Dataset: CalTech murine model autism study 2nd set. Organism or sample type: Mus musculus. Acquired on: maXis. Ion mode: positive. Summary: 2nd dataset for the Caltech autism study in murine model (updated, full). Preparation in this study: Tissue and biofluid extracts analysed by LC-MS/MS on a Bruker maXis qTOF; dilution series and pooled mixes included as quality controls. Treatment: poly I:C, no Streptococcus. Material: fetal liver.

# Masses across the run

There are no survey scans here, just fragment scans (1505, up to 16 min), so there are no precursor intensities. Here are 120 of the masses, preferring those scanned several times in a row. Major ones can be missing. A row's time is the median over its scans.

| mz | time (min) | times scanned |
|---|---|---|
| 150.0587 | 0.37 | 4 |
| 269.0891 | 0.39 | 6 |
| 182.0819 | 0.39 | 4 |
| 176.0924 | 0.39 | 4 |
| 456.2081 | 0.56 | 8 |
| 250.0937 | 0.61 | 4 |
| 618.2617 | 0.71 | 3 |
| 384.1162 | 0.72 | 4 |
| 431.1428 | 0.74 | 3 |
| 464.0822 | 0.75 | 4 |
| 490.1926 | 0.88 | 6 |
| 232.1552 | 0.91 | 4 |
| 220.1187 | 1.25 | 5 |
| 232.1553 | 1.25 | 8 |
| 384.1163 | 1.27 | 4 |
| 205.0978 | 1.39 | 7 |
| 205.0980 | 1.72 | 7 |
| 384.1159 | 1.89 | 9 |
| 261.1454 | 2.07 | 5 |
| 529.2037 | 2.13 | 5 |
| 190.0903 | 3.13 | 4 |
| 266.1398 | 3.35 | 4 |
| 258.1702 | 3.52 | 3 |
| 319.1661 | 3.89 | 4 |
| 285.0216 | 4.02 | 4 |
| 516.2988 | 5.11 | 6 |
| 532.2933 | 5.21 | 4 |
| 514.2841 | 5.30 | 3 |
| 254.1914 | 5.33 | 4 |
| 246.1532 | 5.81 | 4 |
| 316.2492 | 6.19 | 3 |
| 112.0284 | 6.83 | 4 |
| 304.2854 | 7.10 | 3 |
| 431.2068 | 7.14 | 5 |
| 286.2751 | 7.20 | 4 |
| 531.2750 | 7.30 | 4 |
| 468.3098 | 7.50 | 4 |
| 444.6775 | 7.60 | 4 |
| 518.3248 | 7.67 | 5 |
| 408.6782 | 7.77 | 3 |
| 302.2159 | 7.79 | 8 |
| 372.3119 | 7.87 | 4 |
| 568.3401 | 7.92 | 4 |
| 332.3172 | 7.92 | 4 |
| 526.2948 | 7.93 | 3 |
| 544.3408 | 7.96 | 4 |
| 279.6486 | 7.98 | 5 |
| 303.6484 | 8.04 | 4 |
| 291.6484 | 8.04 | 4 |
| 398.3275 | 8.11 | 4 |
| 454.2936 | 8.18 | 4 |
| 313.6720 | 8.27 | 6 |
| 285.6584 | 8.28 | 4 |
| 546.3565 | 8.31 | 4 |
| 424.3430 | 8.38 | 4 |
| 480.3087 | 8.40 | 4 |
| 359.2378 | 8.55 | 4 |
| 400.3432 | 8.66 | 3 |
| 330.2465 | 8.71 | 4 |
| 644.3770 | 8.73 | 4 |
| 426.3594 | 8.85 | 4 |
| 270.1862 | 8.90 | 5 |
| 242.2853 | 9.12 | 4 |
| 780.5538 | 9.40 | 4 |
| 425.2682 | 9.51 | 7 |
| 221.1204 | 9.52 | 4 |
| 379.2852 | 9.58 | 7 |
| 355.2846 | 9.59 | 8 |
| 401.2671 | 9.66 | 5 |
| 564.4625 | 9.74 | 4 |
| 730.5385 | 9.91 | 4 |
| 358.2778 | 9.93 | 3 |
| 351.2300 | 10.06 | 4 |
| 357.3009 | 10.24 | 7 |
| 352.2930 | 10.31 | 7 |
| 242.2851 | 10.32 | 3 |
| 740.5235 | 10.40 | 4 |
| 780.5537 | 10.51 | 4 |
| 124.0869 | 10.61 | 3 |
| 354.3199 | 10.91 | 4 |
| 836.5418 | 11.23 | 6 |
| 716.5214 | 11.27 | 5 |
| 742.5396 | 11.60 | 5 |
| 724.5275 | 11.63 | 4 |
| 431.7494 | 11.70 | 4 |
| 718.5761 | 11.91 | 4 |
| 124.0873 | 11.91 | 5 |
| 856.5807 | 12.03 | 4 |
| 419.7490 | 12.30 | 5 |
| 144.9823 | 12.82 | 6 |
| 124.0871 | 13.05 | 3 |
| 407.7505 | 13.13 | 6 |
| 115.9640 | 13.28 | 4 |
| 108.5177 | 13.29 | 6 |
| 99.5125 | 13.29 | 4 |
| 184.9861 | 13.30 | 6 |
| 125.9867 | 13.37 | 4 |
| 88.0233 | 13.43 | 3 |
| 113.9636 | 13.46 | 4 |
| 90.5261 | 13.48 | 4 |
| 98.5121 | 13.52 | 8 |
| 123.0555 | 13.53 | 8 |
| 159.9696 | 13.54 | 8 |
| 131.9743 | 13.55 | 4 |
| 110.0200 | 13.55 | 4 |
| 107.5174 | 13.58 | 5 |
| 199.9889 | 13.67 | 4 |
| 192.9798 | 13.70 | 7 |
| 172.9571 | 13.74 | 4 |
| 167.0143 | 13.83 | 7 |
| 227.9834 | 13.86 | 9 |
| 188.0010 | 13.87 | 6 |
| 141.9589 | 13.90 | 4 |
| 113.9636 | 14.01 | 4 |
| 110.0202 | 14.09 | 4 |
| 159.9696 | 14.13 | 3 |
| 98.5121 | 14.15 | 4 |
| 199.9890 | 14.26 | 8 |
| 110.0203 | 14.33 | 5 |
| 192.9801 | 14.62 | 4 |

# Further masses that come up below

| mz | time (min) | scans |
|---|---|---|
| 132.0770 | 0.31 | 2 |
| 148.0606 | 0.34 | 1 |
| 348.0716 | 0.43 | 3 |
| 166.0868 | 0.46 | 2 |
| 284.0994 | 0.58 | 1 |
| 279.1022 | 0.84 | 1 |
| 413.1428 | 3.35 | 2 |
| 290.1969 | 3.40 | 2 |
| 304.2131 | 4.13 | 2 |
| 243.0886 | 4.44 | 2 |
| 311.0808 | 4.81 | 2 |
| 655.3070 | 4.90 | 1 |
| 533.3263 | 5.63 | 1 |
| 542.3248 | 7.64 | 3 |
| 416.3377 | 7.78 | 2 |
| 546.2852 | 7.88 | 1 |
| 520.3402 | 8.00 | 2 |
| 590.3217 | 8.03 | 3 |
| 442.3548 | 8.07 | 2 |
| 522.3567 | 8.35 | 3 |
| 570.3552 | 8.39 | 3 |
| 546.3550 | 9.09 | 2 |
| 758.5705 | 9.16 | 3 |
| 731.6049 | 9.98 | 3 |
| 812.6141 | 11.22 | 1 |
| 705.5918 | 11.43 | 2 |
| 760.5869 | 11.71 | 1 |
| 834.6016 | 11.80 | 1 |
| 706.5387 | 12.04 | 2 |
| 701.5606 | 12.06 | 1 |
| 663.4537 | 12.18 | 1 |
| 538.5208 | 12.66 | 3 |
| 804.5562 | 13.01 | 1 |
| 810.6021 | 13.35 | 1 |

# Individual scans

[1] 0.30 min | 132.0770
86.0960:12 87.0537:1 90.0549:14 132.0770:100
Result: [M+H]+ of C4H9N3O2: Creatine, CN(CC(=O)O)C(=N)N. (p = 0.96). Class: Carboxylic acids and derivatives.
Peak formulas, by exact mass:
m/z 132.0770 C4H10N3O2+ (precursor)
m/z 90.0549 C3H8NO2+ (loss of CH2N2)
Ranked candidates for C4H9N3O2 [M+H]+:
Creatine, CN(CC(=O)O)C(=N)N (96%)
other (4%)

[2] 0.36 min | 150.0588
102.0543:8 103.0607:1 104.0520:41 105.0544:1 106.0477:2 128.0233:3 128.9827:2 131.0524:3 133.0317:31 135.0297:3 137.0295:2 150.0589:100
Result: [M+H]+ of C5H11NO2S: Methionine, CSCCC(N)C(=O)O. (p = 0.90). Class: Carboxylic acids and derivatives.
Peak formulas, by exact mass:
m/z 150.0589 C5H12NO2S+ (precursor)
m/z 133.0317 C5H9O2S+ (loss of NH3)
m/z 104.0520 C4H10NS+ (loss of CH2O2)
m/z 102.0543 C4H8NO2+ (loss of CH4S)
Ranked candidates for C5H11NO2S [M+H]+:
Methionine, CSCCC(N)C(=O)O (90%)
other (10%)

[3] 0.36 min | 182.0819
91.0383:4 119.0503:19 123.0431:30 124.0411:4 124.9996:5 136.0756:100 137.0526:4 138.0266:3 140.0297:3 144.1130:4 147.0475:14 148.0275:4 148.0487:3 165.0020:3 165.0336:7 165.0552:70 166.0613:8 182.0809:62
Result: Tyrosine, C9H11NO3, [M+H]+, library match (level 2). SMILES NC(Cc1ccc(O)cc1)C(=O)O. Class: Organic acids and derivatives / Carboxylic acids and derivatives.
Peak formulas, by exact mass:
m/z 182.0809 C9H12NO3+ (precursor)
m/z 165.0552 C9H9O3+ (loss of NH3)
m/z 136.0756 C8H10NO+ (loss of CH2O2)
m/z 123.0431 C7H7O2+ (loss of C2H5NO)
m/z 119.0503 C8H7O+ (loss of CH5NO2)

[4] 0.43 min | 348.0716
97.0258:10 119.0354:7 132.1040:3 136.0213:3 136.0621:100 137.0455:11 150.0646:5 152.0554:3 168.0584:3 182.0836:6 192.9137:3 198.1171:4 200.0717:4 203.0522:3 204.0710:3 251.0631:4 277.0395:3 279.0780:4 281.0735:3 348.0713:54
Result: [M+H]+ of C10H14N5O7P: adenosine 5'-monophosphate, Nc1ncnc2c1ncn2C1OC(COP(=O)(O)O)C(O)C1O, or an isomer much like it. (p = 0.96).
Peak formulas, by exact mass:
m/z 348.0713 C10H15N5O7P+ (precursor)
m/z 136.0621 C5H6N5+
m/z 119.0354 C5H3N4+
Ranked candidates for C10H14N5O7P [M+H]+:
adenosine 5'-monophosphate, Nc1ncnc2c1ncn2C1OC(COP(=O)(O)O)C(O)C1O (44%)
2'-Adenylic acid, Nc1ncnc2c1ncn2C1OC(CO)C(O)C1OP(=O)(O)O (12%)
7-(5-O-phosphono-ribofuranosyl)-7H-purin-2-amine, N=c1nc2ncn(C3OC(COP(=O)(O)O)C(O)C3O)c2c[nH]1 (6%)
Nc1ncnc2c1ncn2C1(O)OCC(OCP(=O)(O)O)C1O (6%)
3'-AMP, Nc1ncnc2c1ncn2C1OC(CO)C(OP(=O)(O)O)C1O (6%)
other (26%)

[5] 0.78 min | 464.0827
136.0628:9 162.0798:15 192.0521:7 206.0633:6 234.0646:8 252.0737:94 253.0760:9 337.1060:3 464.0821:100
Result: Level 2: 2-[[9-[(2S,3S,4R,5R)-3,4-dihydroxy-5-(phosphonooxymethyl)oxolan-2-yl]purin-6-yl]amino]butanedioic acid | C14H18N5O11P | [M+H]+ | N(c1ncnc2c1ncn2C1OC(COP(=O)(O)O)C(O)C1O)C(CC(=O)O)C(=O)O. (Nucleosides, nucleotides, and analogues > Purine nucleotides)

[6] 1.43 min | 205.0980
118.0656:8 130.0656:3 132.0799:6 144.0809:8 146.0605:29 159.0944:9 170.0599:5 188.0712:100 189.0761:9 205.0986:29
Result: [M+H]+, C11H12N2O2, NC(Cc1c[nH]c2ccccc12)C(=O)O, Tryptophan [level 2] The spectrum does not separate it from O=C(O)CNCc1c[nH]c2ccccc12. Class: Indoles and derivatives.
Peak formulas, by exact mass:
m/z 205.0986 C11H13N2O2+ (precursor)
m/z 188.0712 C11H10NO2+ (loss of NH3)
m/z 170.0599 C11H8NO+ (loss of H2O + NH3)
m/z 146.0605 C9H8NO+ (loss of C2H5NO)
m/z 144.0809 C10H10N+ (loss of CH3NO2)
m/z 132.0799 C9H10N+ (loss of C2H3NO2)
m/z 130.0656 C9H8N+ (loss of C2H5NO2)
m/z 118.0656 C8H8N+ (loss of C3H5NO2)

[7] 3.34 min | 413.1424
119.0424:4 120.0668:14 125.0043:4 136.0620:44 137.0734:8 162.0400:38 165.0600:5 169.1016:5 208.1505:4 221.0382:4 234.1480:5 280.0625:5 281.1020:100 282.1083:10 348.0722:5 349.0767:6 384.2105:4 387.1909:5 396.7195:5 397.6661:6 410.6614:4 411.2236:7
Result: [M+H]+ of C15H20N6O8; probably N6-Threonylcarbamoyladenosine, CC(O)C(NC(=O)Nc1ncnc2c1ncn2C1OC(CO)C(O)C1O)C(=O)O or a near isomer. (p = 0.87). Class: Purine nucleosides.
Peak formulas, by exact mass:
m/z 349.0767 C14H13N4O7+
m/z 136.0620 C5H6N5+
Ranked candidates for C15H20N6O8 [M+H]+:
N6-Threonylcarbamoyladenosine, CC(O)C(NC(=O)Nc1ncnc2c1ncn2C1OC(CO)C(O)C1O)C(=O)O (35%)
other (65%)

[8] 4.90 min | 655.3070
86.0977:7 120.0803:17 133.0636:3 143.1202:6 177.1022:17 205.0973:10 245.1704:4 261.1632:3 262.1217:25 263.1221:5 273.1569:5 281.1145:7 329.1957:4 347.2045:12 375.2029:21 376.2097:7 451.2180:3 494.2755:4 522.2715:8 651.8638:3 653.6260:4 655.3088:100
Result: [M+H]+ of C32H42N6O9; a weak lead is CC(C)CC(NC(=O)CNC(=O)C(Cc1ccccc1)NC(=O)CN)C(=O)NC(Cc1ccccc1)C(=O)NC(CC(=O)O)C(=O)O or something close to it. (p = 0.51). Class: Polypeptides.
Peak formulas, by exact mass:
m/z 655.3088 C32H43N6O9+ (precursor)
m/z 451.2180 C21H31N4O7+
m/z 262.1217 C18H16NO+
m/z 261.1632 C20H21+
m/z 245.1704 C9H21N6O2+
m/z 205.0973 C11H13N2O2+
m/z 177.1022 C10H13N2O+
m/z 120.0803 C8H10N+
Ranked candidates for C32H42N6O9 [M+H]+:
CC(C)CC(NC(=O)CNC(=O)C(Cc1ccccc1)NC(=O)CN)C(=O)NC(Cc1ccccc1)C(=O)NC(CC(=O)O)C(=O)O (35%)
CCC(C)C(NC(=O)CNC(=O)C(Cc1ccccc1)NC(=O)CN)C(=O)NC(Cc1ccccc1)C(=O)NC(CC(=O)O)C(=O)O (in silico) (3%)
other (62%)

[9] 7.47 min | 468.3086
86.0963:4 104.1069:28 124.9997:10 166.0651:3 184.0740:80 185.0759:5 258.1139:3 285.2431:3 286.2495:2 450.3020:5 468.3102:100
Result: LPC 14:0, C22H46NO7P, [M+H]+; lysophosphatidylcholine by its class-specific fragments.
Peak formulas, by exact mass:
m/z 468.3102 C22H47NO7P+ (precursor)
m/z 184.0740 C5H15NO4P+
m/z 166.0651 C12H8N+
m/z 124.9997 C2H6O4P+
m/z 104.1069 C5H14NO+
m/z 86.0963 C5H12N+

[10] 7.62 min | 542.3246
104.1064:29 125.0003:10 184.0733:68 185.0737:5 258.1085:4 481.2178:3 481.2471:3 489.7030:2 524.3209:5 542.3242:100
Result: Lipid: LPC 20:5 (C28H48NO7P, [M+H]+).
Peak formulas, by exact mass:
m/z 542.3242 C28H49NO7P+ (precursor)
m/z 258.1085 C8H21NO6P+
m/z 184.0733 C5H15NO4P+
m/z 125.0003 C2H6O4P+
m/z 104.1064 C5H14NO+

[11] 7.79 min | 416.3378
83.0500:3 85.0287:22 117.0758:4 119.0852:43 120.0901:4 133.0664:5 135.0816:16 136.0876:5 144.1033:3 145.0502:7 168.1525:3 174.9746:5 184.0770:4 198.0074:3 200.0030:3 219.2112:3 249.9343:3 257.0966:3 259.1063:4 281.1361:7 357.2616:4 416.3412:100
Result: CAR 16:0;O, C23H45NO5, [M+H]+; acylcarnitine by its class-specific fragments.
Peak formulas, by exact mass:
m/z 416.3412 C23H46NO5+ (precursor)
m/z 357.2616 C20H37O5+ (loss of C3H9N)
m/z 219.2112 C16H27+
m/z 145.0502 C6H9O4+
m/z 119.0852 C9H11+
m/z 85.0287 C4H5O2+
m/z 83.0500 C5H7O+

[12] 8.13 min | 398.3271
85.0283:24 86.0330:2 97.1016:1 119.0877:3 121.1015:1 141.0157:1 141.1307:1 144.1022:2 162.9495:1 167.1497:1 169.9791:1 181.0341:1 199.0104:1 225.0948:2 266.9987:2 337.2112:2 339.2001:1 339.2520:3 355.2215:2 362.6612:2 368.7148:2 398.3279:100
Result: CAR 16:1, C23H43NO4, [M+H]+; acylcarnitine by its class-specific fragments. Double-bond position and branching are not determined.
Peak formulas, by exact mass:
m/z 398.3279 C23H44NO4+ (precursor)
m/z 339.2520 C20H35O4+ (loss of C3H9N)
m/z 144.1022 C7H14NO2+
m/z 121.1015 C9H13+
m/z 97.1016 C7H13+
m/z 85.0283 C4H5O2+

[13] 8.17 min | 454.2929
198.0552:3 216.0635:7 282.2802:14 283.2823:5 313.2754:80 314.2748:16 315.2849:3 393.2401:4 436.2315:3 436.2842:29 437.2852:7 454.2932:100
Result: Fragments are those of a lysophosphatidylethanolamine. Mass fits LPE 16:0, C21H44NO7P, as [M+H]+.
Peak formulas, by exact mass:
m/z 454.2932 C21H45NO7P+ (precursor)
m/z 436.2842 C21H43NO6P+ (loss of H2O)
m/z 393.2401 C19H38O6P+ (loss of C2H7NO)
m/z 313.2754 C19H37O3+ (loss of C2H8NO4P)
m/z 282.2802 C18H36NO+ (loss of C3H9O6P)
m/z 216.0635 C5H15NO6P+

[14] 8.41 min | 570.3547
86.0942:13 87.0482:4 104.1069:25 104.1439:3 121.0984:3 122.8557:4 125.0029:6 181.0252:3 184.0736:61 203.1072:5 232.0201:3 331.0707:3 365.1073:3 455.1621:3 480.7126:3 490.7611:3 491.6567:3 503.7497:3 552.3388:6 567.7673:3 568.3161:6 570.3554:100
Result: LPC 22:5, C30H52NO7P, [M+H]+; lysophosphatidylcholine by its class-specific fragments.
Peak formulas, by exact mass:
m/z 570.3554 C30H53NO7P+ (precursor)
m/z 203.1072 C13H15O2+
m/z 184.0736 C5H15NO4P+
m/z 181.0252 C5H10O5P+
m/z 104.1069 C5H14NO+

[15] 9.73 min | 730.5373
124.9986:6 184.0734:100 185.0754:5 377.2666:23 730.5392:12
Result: Lipid: PC 32:2 (C40H76NO8P, [M+H]+).
Peak formulas, by exact mass:
m/z 730.5392 C40H77NO8P+ (precursor)
m/z 377.2666 C23H37O4+
m/z 184.0734 C5H15NO4P+

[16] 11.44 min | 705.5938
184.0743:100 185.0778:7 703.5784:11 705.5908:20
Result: Fragments are those of a sphingomyelin. Mass fits SM 34:0;O2, C39H81N2O6P, as [M+H]+.
Peak formulas, by exact mass:
m/z 705.5908 C39H82N2O6P+ (precursor)
m/z 184.0743 C5H15NO4P+

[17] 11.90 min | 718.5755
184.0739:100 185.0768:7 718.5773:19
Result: [M+H]+ of PC O-32:1, C40H80NO7P (rule-based lipid annotation).
Peak formulas, by exact mass:
m/z 718.5773 C40H81NO7P+ (precursor)
m/z 184.0739 C5H15NO4P+

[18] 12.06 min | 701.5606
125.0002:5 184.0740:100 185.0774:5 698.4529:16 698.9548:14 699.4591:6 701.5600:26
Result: [M+H]+ of SM 34:2;O2, C39H77N2O6P (rule-based lipid annotation).
Peak formulas, by exact mass:
m/z 701.5600 C39H78N2O6P+ (precursor)
m/z 184.0740 C5H15NO4P+
m/z 125.0002 C2H6O4P+

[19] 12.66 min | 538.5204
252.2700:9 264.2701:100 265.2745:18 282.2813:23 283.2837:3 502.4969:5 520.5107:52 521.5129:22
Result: ceramide; Cer 18:1;O2/16:0; C34H67NO3; [M+H]+.
Peak formulas, by exact mass:
m/z 520.5107 C34H66NO2+ (loss of H2O)
m/z 502.4969 C34H64NO+ (loss of 2 H2O)
m/z 264.2701 C18H34N+
m/z 252.2700 C17H34N+

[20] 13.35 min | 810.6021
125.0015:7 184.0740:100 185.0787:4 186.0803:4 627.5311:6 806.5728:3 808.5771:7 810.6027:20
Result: Fragments are those of a phosphatidylcholine. Mass fits PC 38:4, C46H84NO8P, as [M+H]+.
Peak formulas, by exact mass:
m/z 810.6027 C46H85NO8P+ (precursor)
m/z 627.5311 C41H71O4+ (loss of C5H14NO4P)
m/z 184.0740 C5H15NO4P+

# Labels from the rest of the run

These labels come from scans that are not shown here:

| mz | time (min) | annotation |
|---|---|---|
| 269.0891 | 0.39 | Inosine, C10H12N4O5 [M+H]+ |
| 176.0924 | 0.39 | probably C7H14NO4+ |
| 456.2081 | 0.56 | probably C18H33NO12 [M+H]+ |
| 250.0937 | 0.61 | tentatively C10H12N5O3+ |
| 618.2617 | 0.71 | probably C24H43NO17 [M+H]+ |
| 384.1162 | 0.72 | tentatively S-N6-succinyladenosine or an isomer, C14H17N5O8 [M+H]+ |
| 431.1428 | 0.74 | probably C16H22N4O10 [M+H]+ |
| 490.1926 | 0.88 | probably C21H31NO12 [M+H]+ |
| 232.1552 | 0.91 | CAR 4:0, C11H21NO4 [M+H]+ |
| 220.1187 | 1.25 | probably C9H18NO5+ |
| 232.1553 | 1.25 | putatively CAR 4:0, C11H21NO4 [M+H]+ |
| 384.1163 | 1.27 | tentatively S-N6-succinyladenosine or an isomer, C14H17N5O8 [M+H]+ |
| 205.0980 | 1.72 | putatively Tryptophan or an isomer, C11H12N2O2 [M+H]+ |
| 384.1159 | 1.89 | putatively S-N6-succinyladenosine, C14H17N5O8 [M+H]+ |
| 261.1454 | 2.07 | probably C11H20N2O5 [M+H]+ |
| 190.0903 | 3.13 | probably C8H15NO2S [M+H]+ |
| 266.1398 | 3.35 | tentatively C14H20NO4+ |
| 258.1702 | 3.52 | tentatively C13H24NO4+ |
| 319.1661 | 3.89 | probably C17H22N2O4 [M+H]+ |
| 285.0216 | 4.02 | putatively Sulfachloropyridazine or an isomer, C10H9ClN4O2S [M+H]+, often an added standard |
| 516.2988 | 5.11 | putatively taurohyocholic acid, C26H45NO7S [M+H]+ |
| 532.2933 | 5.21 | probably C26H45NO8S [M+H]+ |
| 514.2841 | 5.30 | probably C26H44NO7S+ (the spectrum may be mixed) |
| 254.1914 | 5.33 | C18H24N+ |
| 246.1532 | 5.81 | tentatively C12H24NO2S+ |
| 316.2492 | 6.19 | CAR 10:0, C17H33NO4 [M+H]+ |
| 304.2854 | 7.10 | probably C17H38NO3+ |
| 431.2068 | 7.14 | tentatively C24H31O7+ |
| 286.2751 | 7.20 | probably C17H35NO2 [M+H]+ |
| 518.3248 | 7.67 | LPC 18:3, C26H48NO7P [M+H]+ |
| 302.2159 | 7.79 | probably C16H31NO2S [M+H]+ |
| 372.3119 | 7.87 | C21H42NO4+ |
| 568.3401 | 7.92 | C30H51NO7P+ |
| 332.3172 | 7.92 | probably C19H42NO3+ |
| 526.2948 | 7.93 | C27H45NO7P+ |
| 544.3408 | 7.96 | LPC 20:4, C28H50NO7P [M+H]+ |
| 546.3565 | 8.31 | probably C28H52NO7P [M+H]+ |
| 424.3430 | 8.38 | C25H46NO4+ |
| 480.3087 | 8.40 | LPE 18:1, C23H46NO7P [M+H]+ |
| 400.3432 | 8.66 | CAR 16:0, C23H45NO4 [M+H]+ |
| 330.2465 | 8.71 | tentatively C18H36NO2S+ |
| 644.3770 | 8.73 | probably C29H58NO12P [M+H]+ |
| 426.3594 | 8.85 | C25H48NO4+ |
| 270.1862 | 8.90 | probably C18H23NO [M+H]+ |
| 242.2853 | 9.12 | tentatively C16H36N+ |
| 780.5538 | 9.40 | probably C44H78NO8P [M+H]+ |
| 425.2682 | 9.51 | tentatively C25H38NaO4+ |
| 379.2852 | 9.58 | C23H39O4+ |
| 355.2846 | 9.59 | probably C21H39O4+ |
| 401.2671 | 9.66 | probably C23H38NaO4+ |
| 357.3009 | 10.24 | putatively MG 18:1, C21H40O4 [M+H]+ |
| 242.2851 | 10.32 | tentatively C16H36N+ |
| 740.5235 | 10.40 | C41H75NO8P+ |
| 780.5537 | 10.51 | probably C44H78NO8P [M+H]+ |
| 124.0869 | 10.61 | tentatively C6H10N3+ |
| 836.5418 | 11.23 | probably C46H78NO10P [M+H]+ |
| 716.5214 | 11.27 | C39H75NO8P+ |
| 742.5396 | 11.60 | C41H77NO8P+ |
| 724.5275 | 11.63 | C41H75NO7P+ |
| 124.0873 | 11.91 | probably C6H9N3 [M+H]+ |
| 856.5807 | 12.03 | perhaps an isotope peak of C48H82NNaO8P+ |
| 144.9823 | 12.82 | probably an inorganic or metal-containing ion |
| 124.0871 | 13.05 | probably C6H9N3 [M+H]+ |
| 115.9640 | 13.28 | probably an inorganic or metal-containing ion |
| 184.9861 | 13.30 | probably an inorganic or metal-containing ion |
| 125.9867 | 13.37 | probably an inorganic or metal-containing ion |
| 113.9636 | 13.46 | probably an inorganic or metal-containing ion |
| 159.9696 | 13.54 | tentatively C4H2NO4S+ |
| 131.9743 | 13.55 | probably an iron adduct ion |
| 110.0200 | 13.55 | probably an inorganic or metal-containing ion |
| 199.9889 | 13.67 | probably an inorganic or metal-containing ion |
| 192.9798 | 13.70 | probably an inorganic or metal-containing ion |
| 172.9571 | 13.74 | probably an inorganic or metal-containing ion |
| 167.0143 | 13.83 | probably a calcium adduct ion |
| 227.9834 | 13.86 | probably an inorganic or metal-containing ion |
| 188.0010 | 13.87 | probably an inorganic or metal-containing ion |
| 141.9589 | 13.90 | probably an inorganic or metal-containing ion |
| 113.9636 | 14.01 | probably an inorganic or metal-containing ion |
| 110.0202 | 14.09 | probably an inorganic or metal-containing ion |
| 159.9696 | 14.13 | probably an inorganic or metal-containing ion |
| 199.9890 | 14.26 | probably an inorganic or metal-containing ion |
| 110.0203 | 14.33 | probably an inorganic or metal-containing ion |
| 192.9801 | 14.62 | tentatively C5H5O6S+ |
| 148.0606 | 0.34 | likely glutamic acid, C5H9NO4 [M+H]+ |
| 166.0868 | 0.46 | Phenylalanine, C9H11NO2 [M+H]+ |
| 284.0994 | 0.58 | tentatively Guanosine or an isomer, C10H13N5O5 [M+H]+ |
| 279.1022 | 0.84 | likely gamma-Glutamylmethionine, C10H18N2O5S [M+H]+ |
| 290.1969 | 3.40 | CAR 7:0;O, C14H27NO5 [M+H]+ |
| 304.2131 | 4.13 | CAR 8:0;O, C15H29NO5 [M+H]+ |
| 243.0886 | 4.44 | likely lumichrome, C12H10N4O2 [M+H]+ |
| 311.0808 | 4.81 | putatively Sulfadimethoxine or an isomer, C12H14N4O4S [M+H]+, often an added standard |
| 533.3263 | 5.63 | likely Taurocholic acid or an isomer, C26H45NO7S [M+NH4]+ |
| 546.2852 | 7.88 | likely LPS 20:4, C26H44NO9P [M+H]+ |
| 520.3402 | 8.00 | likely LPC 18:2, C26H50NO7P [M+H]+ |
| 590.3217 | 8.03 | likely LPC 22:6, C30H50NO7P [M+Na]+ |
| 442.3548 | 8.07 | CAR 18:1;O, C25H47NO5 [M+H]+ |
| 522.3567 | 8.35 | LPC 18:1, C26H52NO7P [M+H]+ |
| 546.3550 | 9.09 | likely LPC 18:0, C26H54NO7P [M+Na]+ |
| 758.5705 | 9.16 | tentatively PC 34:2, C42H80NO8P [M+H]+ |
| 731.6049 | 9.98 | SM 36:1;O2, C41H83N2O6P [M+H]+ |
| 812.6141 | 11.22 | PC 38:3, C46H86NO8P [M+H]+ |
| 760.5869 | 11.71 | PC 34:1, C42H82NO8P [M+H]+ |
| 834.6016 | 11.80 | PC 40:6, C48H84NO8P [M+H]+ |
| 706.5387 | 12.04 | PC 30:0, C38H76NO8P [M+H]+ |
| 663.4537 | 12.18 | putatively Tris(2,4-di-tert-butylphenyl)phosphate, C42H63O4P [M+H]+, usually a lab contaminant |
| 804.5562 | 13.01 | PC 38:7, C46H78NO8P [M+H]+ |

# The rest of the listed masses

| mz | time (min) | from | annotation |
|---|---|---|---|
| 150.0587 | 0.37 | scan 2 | Methionine, C5H11NO2S [M+H]+ |
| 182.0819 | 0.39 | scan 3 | putatively Tyrosine, C9H11NO3 [M+H]+ |
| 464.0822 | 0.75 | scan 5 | putatively 2-[[9-[(2S,3S,4R,5R)-3,4-dihydroxy-5-(phosphonooxymethyl)oxolan-2-yl]purin-6-yl]amino]butanedioic acid, C14H18N5O11P [M+H]+ |
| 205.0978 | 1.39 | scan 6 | putatively Tryptophan or an isomer, C11H12N2O2 [M+H]+ |
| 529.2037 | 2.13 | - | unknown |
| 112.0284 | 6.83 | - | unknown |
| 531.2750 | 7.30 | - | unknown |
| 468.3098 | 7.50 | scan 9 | LPC 14:0, C22H46NO7P [M+H]+ |
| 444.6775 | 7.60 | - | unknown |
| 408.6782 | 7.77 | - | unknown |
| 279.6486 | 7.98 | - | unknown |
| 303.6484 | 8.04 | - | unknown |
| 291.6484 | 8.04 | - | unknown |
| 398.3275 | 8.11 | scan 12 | CAR 16:1, C23H43NO4 [M+H]+ |
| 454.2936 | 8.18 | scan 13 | LPE 16:0, C21H44NO7P [M+H]+ |
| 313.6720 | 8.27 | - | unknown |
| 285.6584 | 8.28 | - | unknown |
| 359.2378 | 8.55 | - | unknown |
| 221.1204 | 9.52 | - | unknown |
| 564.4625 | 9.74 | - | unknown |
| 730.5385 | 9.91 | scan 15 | PC 32:2, C40H76NO8P [M+H]+ |
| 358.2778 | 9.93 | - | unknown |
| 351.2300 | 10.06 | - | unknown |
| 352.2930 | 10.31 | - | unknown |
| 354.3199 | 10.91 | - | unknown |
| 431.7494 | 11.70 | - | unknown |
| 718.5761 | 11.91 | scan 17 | PC O-32:1, C40H80NO7P [M+H]+ |
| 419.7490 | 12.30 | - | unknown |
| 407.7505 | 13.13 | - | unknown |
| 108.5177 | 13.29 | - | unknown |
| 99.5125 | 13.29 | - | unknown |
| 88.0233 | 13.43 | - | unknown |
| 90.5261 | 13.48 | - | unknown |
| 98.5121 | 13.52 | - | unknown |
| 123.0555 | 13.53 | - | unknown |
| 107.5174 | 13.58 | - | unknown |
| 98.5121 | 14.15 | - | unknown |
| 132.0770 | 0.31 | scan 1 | Creatine, C4H9N3O2 [M+H]+ |
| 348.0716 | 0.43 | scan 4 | adenosine 5'-monophosphate or an isomer, C10H14N5O7P [M+H]+ |
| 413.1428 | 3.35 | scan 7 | likely N6-Threonylcarbamoyladenosine or an isomer, C15H20N6O8 [M+H]+ |
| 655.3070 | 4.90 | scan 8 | tentatively CC(C)CC(NC(=O)CNC(=O)C(Cc1ccccc1)NC(=O)CN)C(=O)NC(Cc1ccccc1)C(=O)NC(CC(=O)O)C(=O)O or an isomer, C32H42N6O9 [M+H]+ |
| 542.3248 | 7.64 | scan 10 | LPC 20:5, C28H48NO7P [M+H]+ |
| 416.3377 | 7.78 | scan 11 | CAR 16:0;O, C23H45NO5 [M+H]+ |
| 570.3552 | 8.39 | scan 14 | LPC 22:5, C30H52NO7P [M+H]+ |
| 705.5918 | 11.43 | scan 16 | SM 34:0;O2, C39H81N2O6P [M+H]+ |
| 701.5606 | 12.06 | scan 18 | SM 34:2;O2, C39H77N2O6P [M+H]+ |
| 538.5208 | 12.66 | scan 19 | Cer 18:1;O2/16:0, C34H67NO3 [M+H]+ |
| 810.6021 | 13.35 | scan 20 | PC 38:4, C46H84NO8P [M+H]+ |

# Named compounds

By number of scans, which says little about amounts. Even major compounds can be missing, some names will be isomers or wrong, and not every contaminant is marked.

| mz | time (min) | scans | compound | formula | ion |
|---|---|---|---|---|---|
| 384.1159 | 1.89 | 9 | putatively S-N6-succinyladenosine | C14H17N5O8 | [M+H]+ |
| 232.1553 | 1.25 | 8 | putatively CAR 4:0 | C11H21NO4 | [M+H]+ |
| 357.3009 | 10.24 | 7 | putatively MG 18:1 | C21H40O4 | [M+H]+ |
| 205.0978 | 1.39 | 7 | putatively Tryptophan or an isomer | C11H12N2O2 | [M+H]+ |
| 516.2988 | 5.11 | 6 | putatively taurohyocholic acid | C26H45NO7S | [M+H]+ |
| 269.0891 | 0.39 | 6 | Inosine | C10H12N4O5 | [M+H]+ |
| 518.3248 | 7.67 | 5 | LPC 18:3 | C26H48NO7P | [M+H]+ |
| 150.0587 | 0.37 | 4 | Methionine | C5H11NO2S | [M+H]+ |
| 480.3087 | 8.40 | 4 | LPE 18:1 | C23H46NO7P | [M+H]+ |
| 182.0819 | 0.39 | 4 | putatively Tyrosine | C9H11NO3 | [M+H]+ |
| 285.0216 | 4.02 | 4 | putatively Sulfachloropyridazine or an isomer, often an added standard | C10H9ClN4O2S | [M+H]+ |
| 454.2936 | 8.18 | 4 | LPE 16:0 | C21H44NO7P | [M+H]+ |
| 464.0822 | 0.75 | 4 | putatively 2-[[9-[(2S,3S,4R,5R)-3,4-dihydroxy-5-(phosphonooxymethyl)oxolan-2-yl]purin-6-yl]amino]butanedioic acid | C14H18N5O11P | [M+H]+ |
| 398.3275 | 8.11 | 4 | CAR 16:1 | C23H43NO4 | [M+H]+ |
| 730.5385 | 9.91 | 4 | PC 32:2 | C40H76NO8P | [M+H]+ |
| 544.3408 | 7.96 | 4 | LPC 20:4 | C28H50NO7P | [M+H]+ |
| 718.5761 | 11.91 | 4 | PC O-32:1 | C40H80NO7P | [M+H]+ |
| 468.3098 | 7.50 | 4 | LPC 14:0 | C22H46NO7P | [M+H]+ |
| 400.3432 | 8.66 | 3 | CAR 16:0 | C23H45NO4 | [M+H]+ |
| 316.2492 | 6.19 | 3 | CAR 10:0 | C17H33NO4 | [M+H]+ |
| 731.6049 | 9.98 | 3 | SM 36:1;O2 | C41H83N2O6P | [M+H]+ |
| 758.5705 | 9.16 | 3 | tentatively PC 34:2 | C42H80NO8P | [M+H]+ |
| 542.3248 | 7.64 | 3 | LPC 20:5 | C28H48NO7P | [M+H]+ |
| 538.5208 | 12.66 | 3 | Cer 18:1;O2/16:0 | C34H67NO3 | [M+H]+ |
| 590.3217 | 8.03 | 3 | likely LPC 22:6 | C30H50NO7P | [M+Na]+ |
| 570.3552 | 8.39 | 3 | LPC 22:5 | C30H52NO7P | [M+H]+ |
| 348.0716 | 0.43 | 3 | adenosine 5'-monophosphate or an isomer | C10H14N5O7P | [M+H]+ |
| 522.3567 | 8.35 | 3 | LPC 18:1 | C26H52NO7P | [M+H]+ |
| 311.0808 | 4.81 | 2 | putatively Sulfadimethoxine or an isomer, often an added standard | C12H14N4O4S | [M+H]+ |
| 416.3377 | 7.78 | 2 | CAR 16:0;O | C23H45NO5 | [M+H]+ |
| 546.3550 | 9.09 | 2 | likely LPC 18:0 | C26H54NO7P | [M+Na]+ |
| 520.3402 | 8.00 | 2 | likely LPC 18:2 | C26H50NO7P | [M+H]+ |
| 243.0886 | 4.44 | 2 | likely lumichrome | C12H10N4O2 | [M+H]+ |
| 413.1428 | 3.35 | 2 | likely N6-Threonylcarbamoyladenosine or an isomer | C15H20N6O8 | [M+H]+ |
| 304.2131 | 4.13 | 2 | CAR 8:0;O | C15H29NO5 | [M+H]+ |
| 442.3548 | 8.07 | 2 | CAR 18:1;O | C25H47NO5 | [M+H]+ |
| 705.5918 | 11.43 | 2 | SM 34:0;O2 | C39H81N2O6P | [M+H]+ |
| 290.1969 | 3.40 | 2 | CAR 7:0;O | C14H27NO5 | [M+H]+ |
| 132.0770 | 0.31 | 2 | Creatine | C4H9N3O2 | [M+H]+ |
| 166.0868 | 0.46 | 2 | Phenylalanine | C9H11NO2 | [M+H]+ |
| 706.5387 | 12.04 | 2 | PC 30:0 | C38H76NO8P | [M+H]+ |
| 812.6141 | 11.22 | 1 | PC 38:3 | C46H86NO8P | [M+H]+ |
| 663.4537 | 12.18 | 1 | putatively Tris(2,4-di-tert-butylphenyl)phosphate, usually a lab contaminant | C42H63O4P | [M+H]+ |
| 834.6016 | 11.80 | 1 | PC 40:6 | C48H84NO8P | [M+H]+ |
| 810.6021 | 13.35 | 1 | PC 38:4 | C46H84NO8P | [M+H]+ |
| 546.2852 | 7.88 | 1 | likely LPS 20:4 | C26H44NO9P | [M+H]+ |
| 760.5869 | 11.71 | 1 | PC 34:1 | C42H82NO8P | [M+H]+ |
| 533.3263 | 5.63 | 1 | likely Taurocholic acid or an isomer | C26H45NO7S | [M+NH4]+ |
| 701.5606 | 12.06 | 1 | SM 34:2;O2 | C39H77N2O6P | [M+H]+ |
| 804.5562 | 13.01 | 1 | PC 38:7 | C46H78NO8P | [M+H]+ |
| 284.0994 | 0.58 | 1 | tentatively Guanosine or an isomer | C10H13N5O5 | [M+H]+ |
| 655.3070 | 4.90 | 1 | tentatively CC(C)CC(NC(=O)CNC(=O)C(Cc1ccccc1)NC(=O)CN)C(=O)NC(Cc1ccccc1)C(=O)NC(CC(=O)O)C(=O)O or an isomer | C32H42N6O9 | [M+H]+ |
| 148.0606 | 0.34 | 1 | likely glutamic acid | C5H9NO4 | [M+H]+ |
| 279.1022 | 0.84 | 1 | likely gamma-Glutamylmethionine | C10H18N2O5S | [M+H]+ |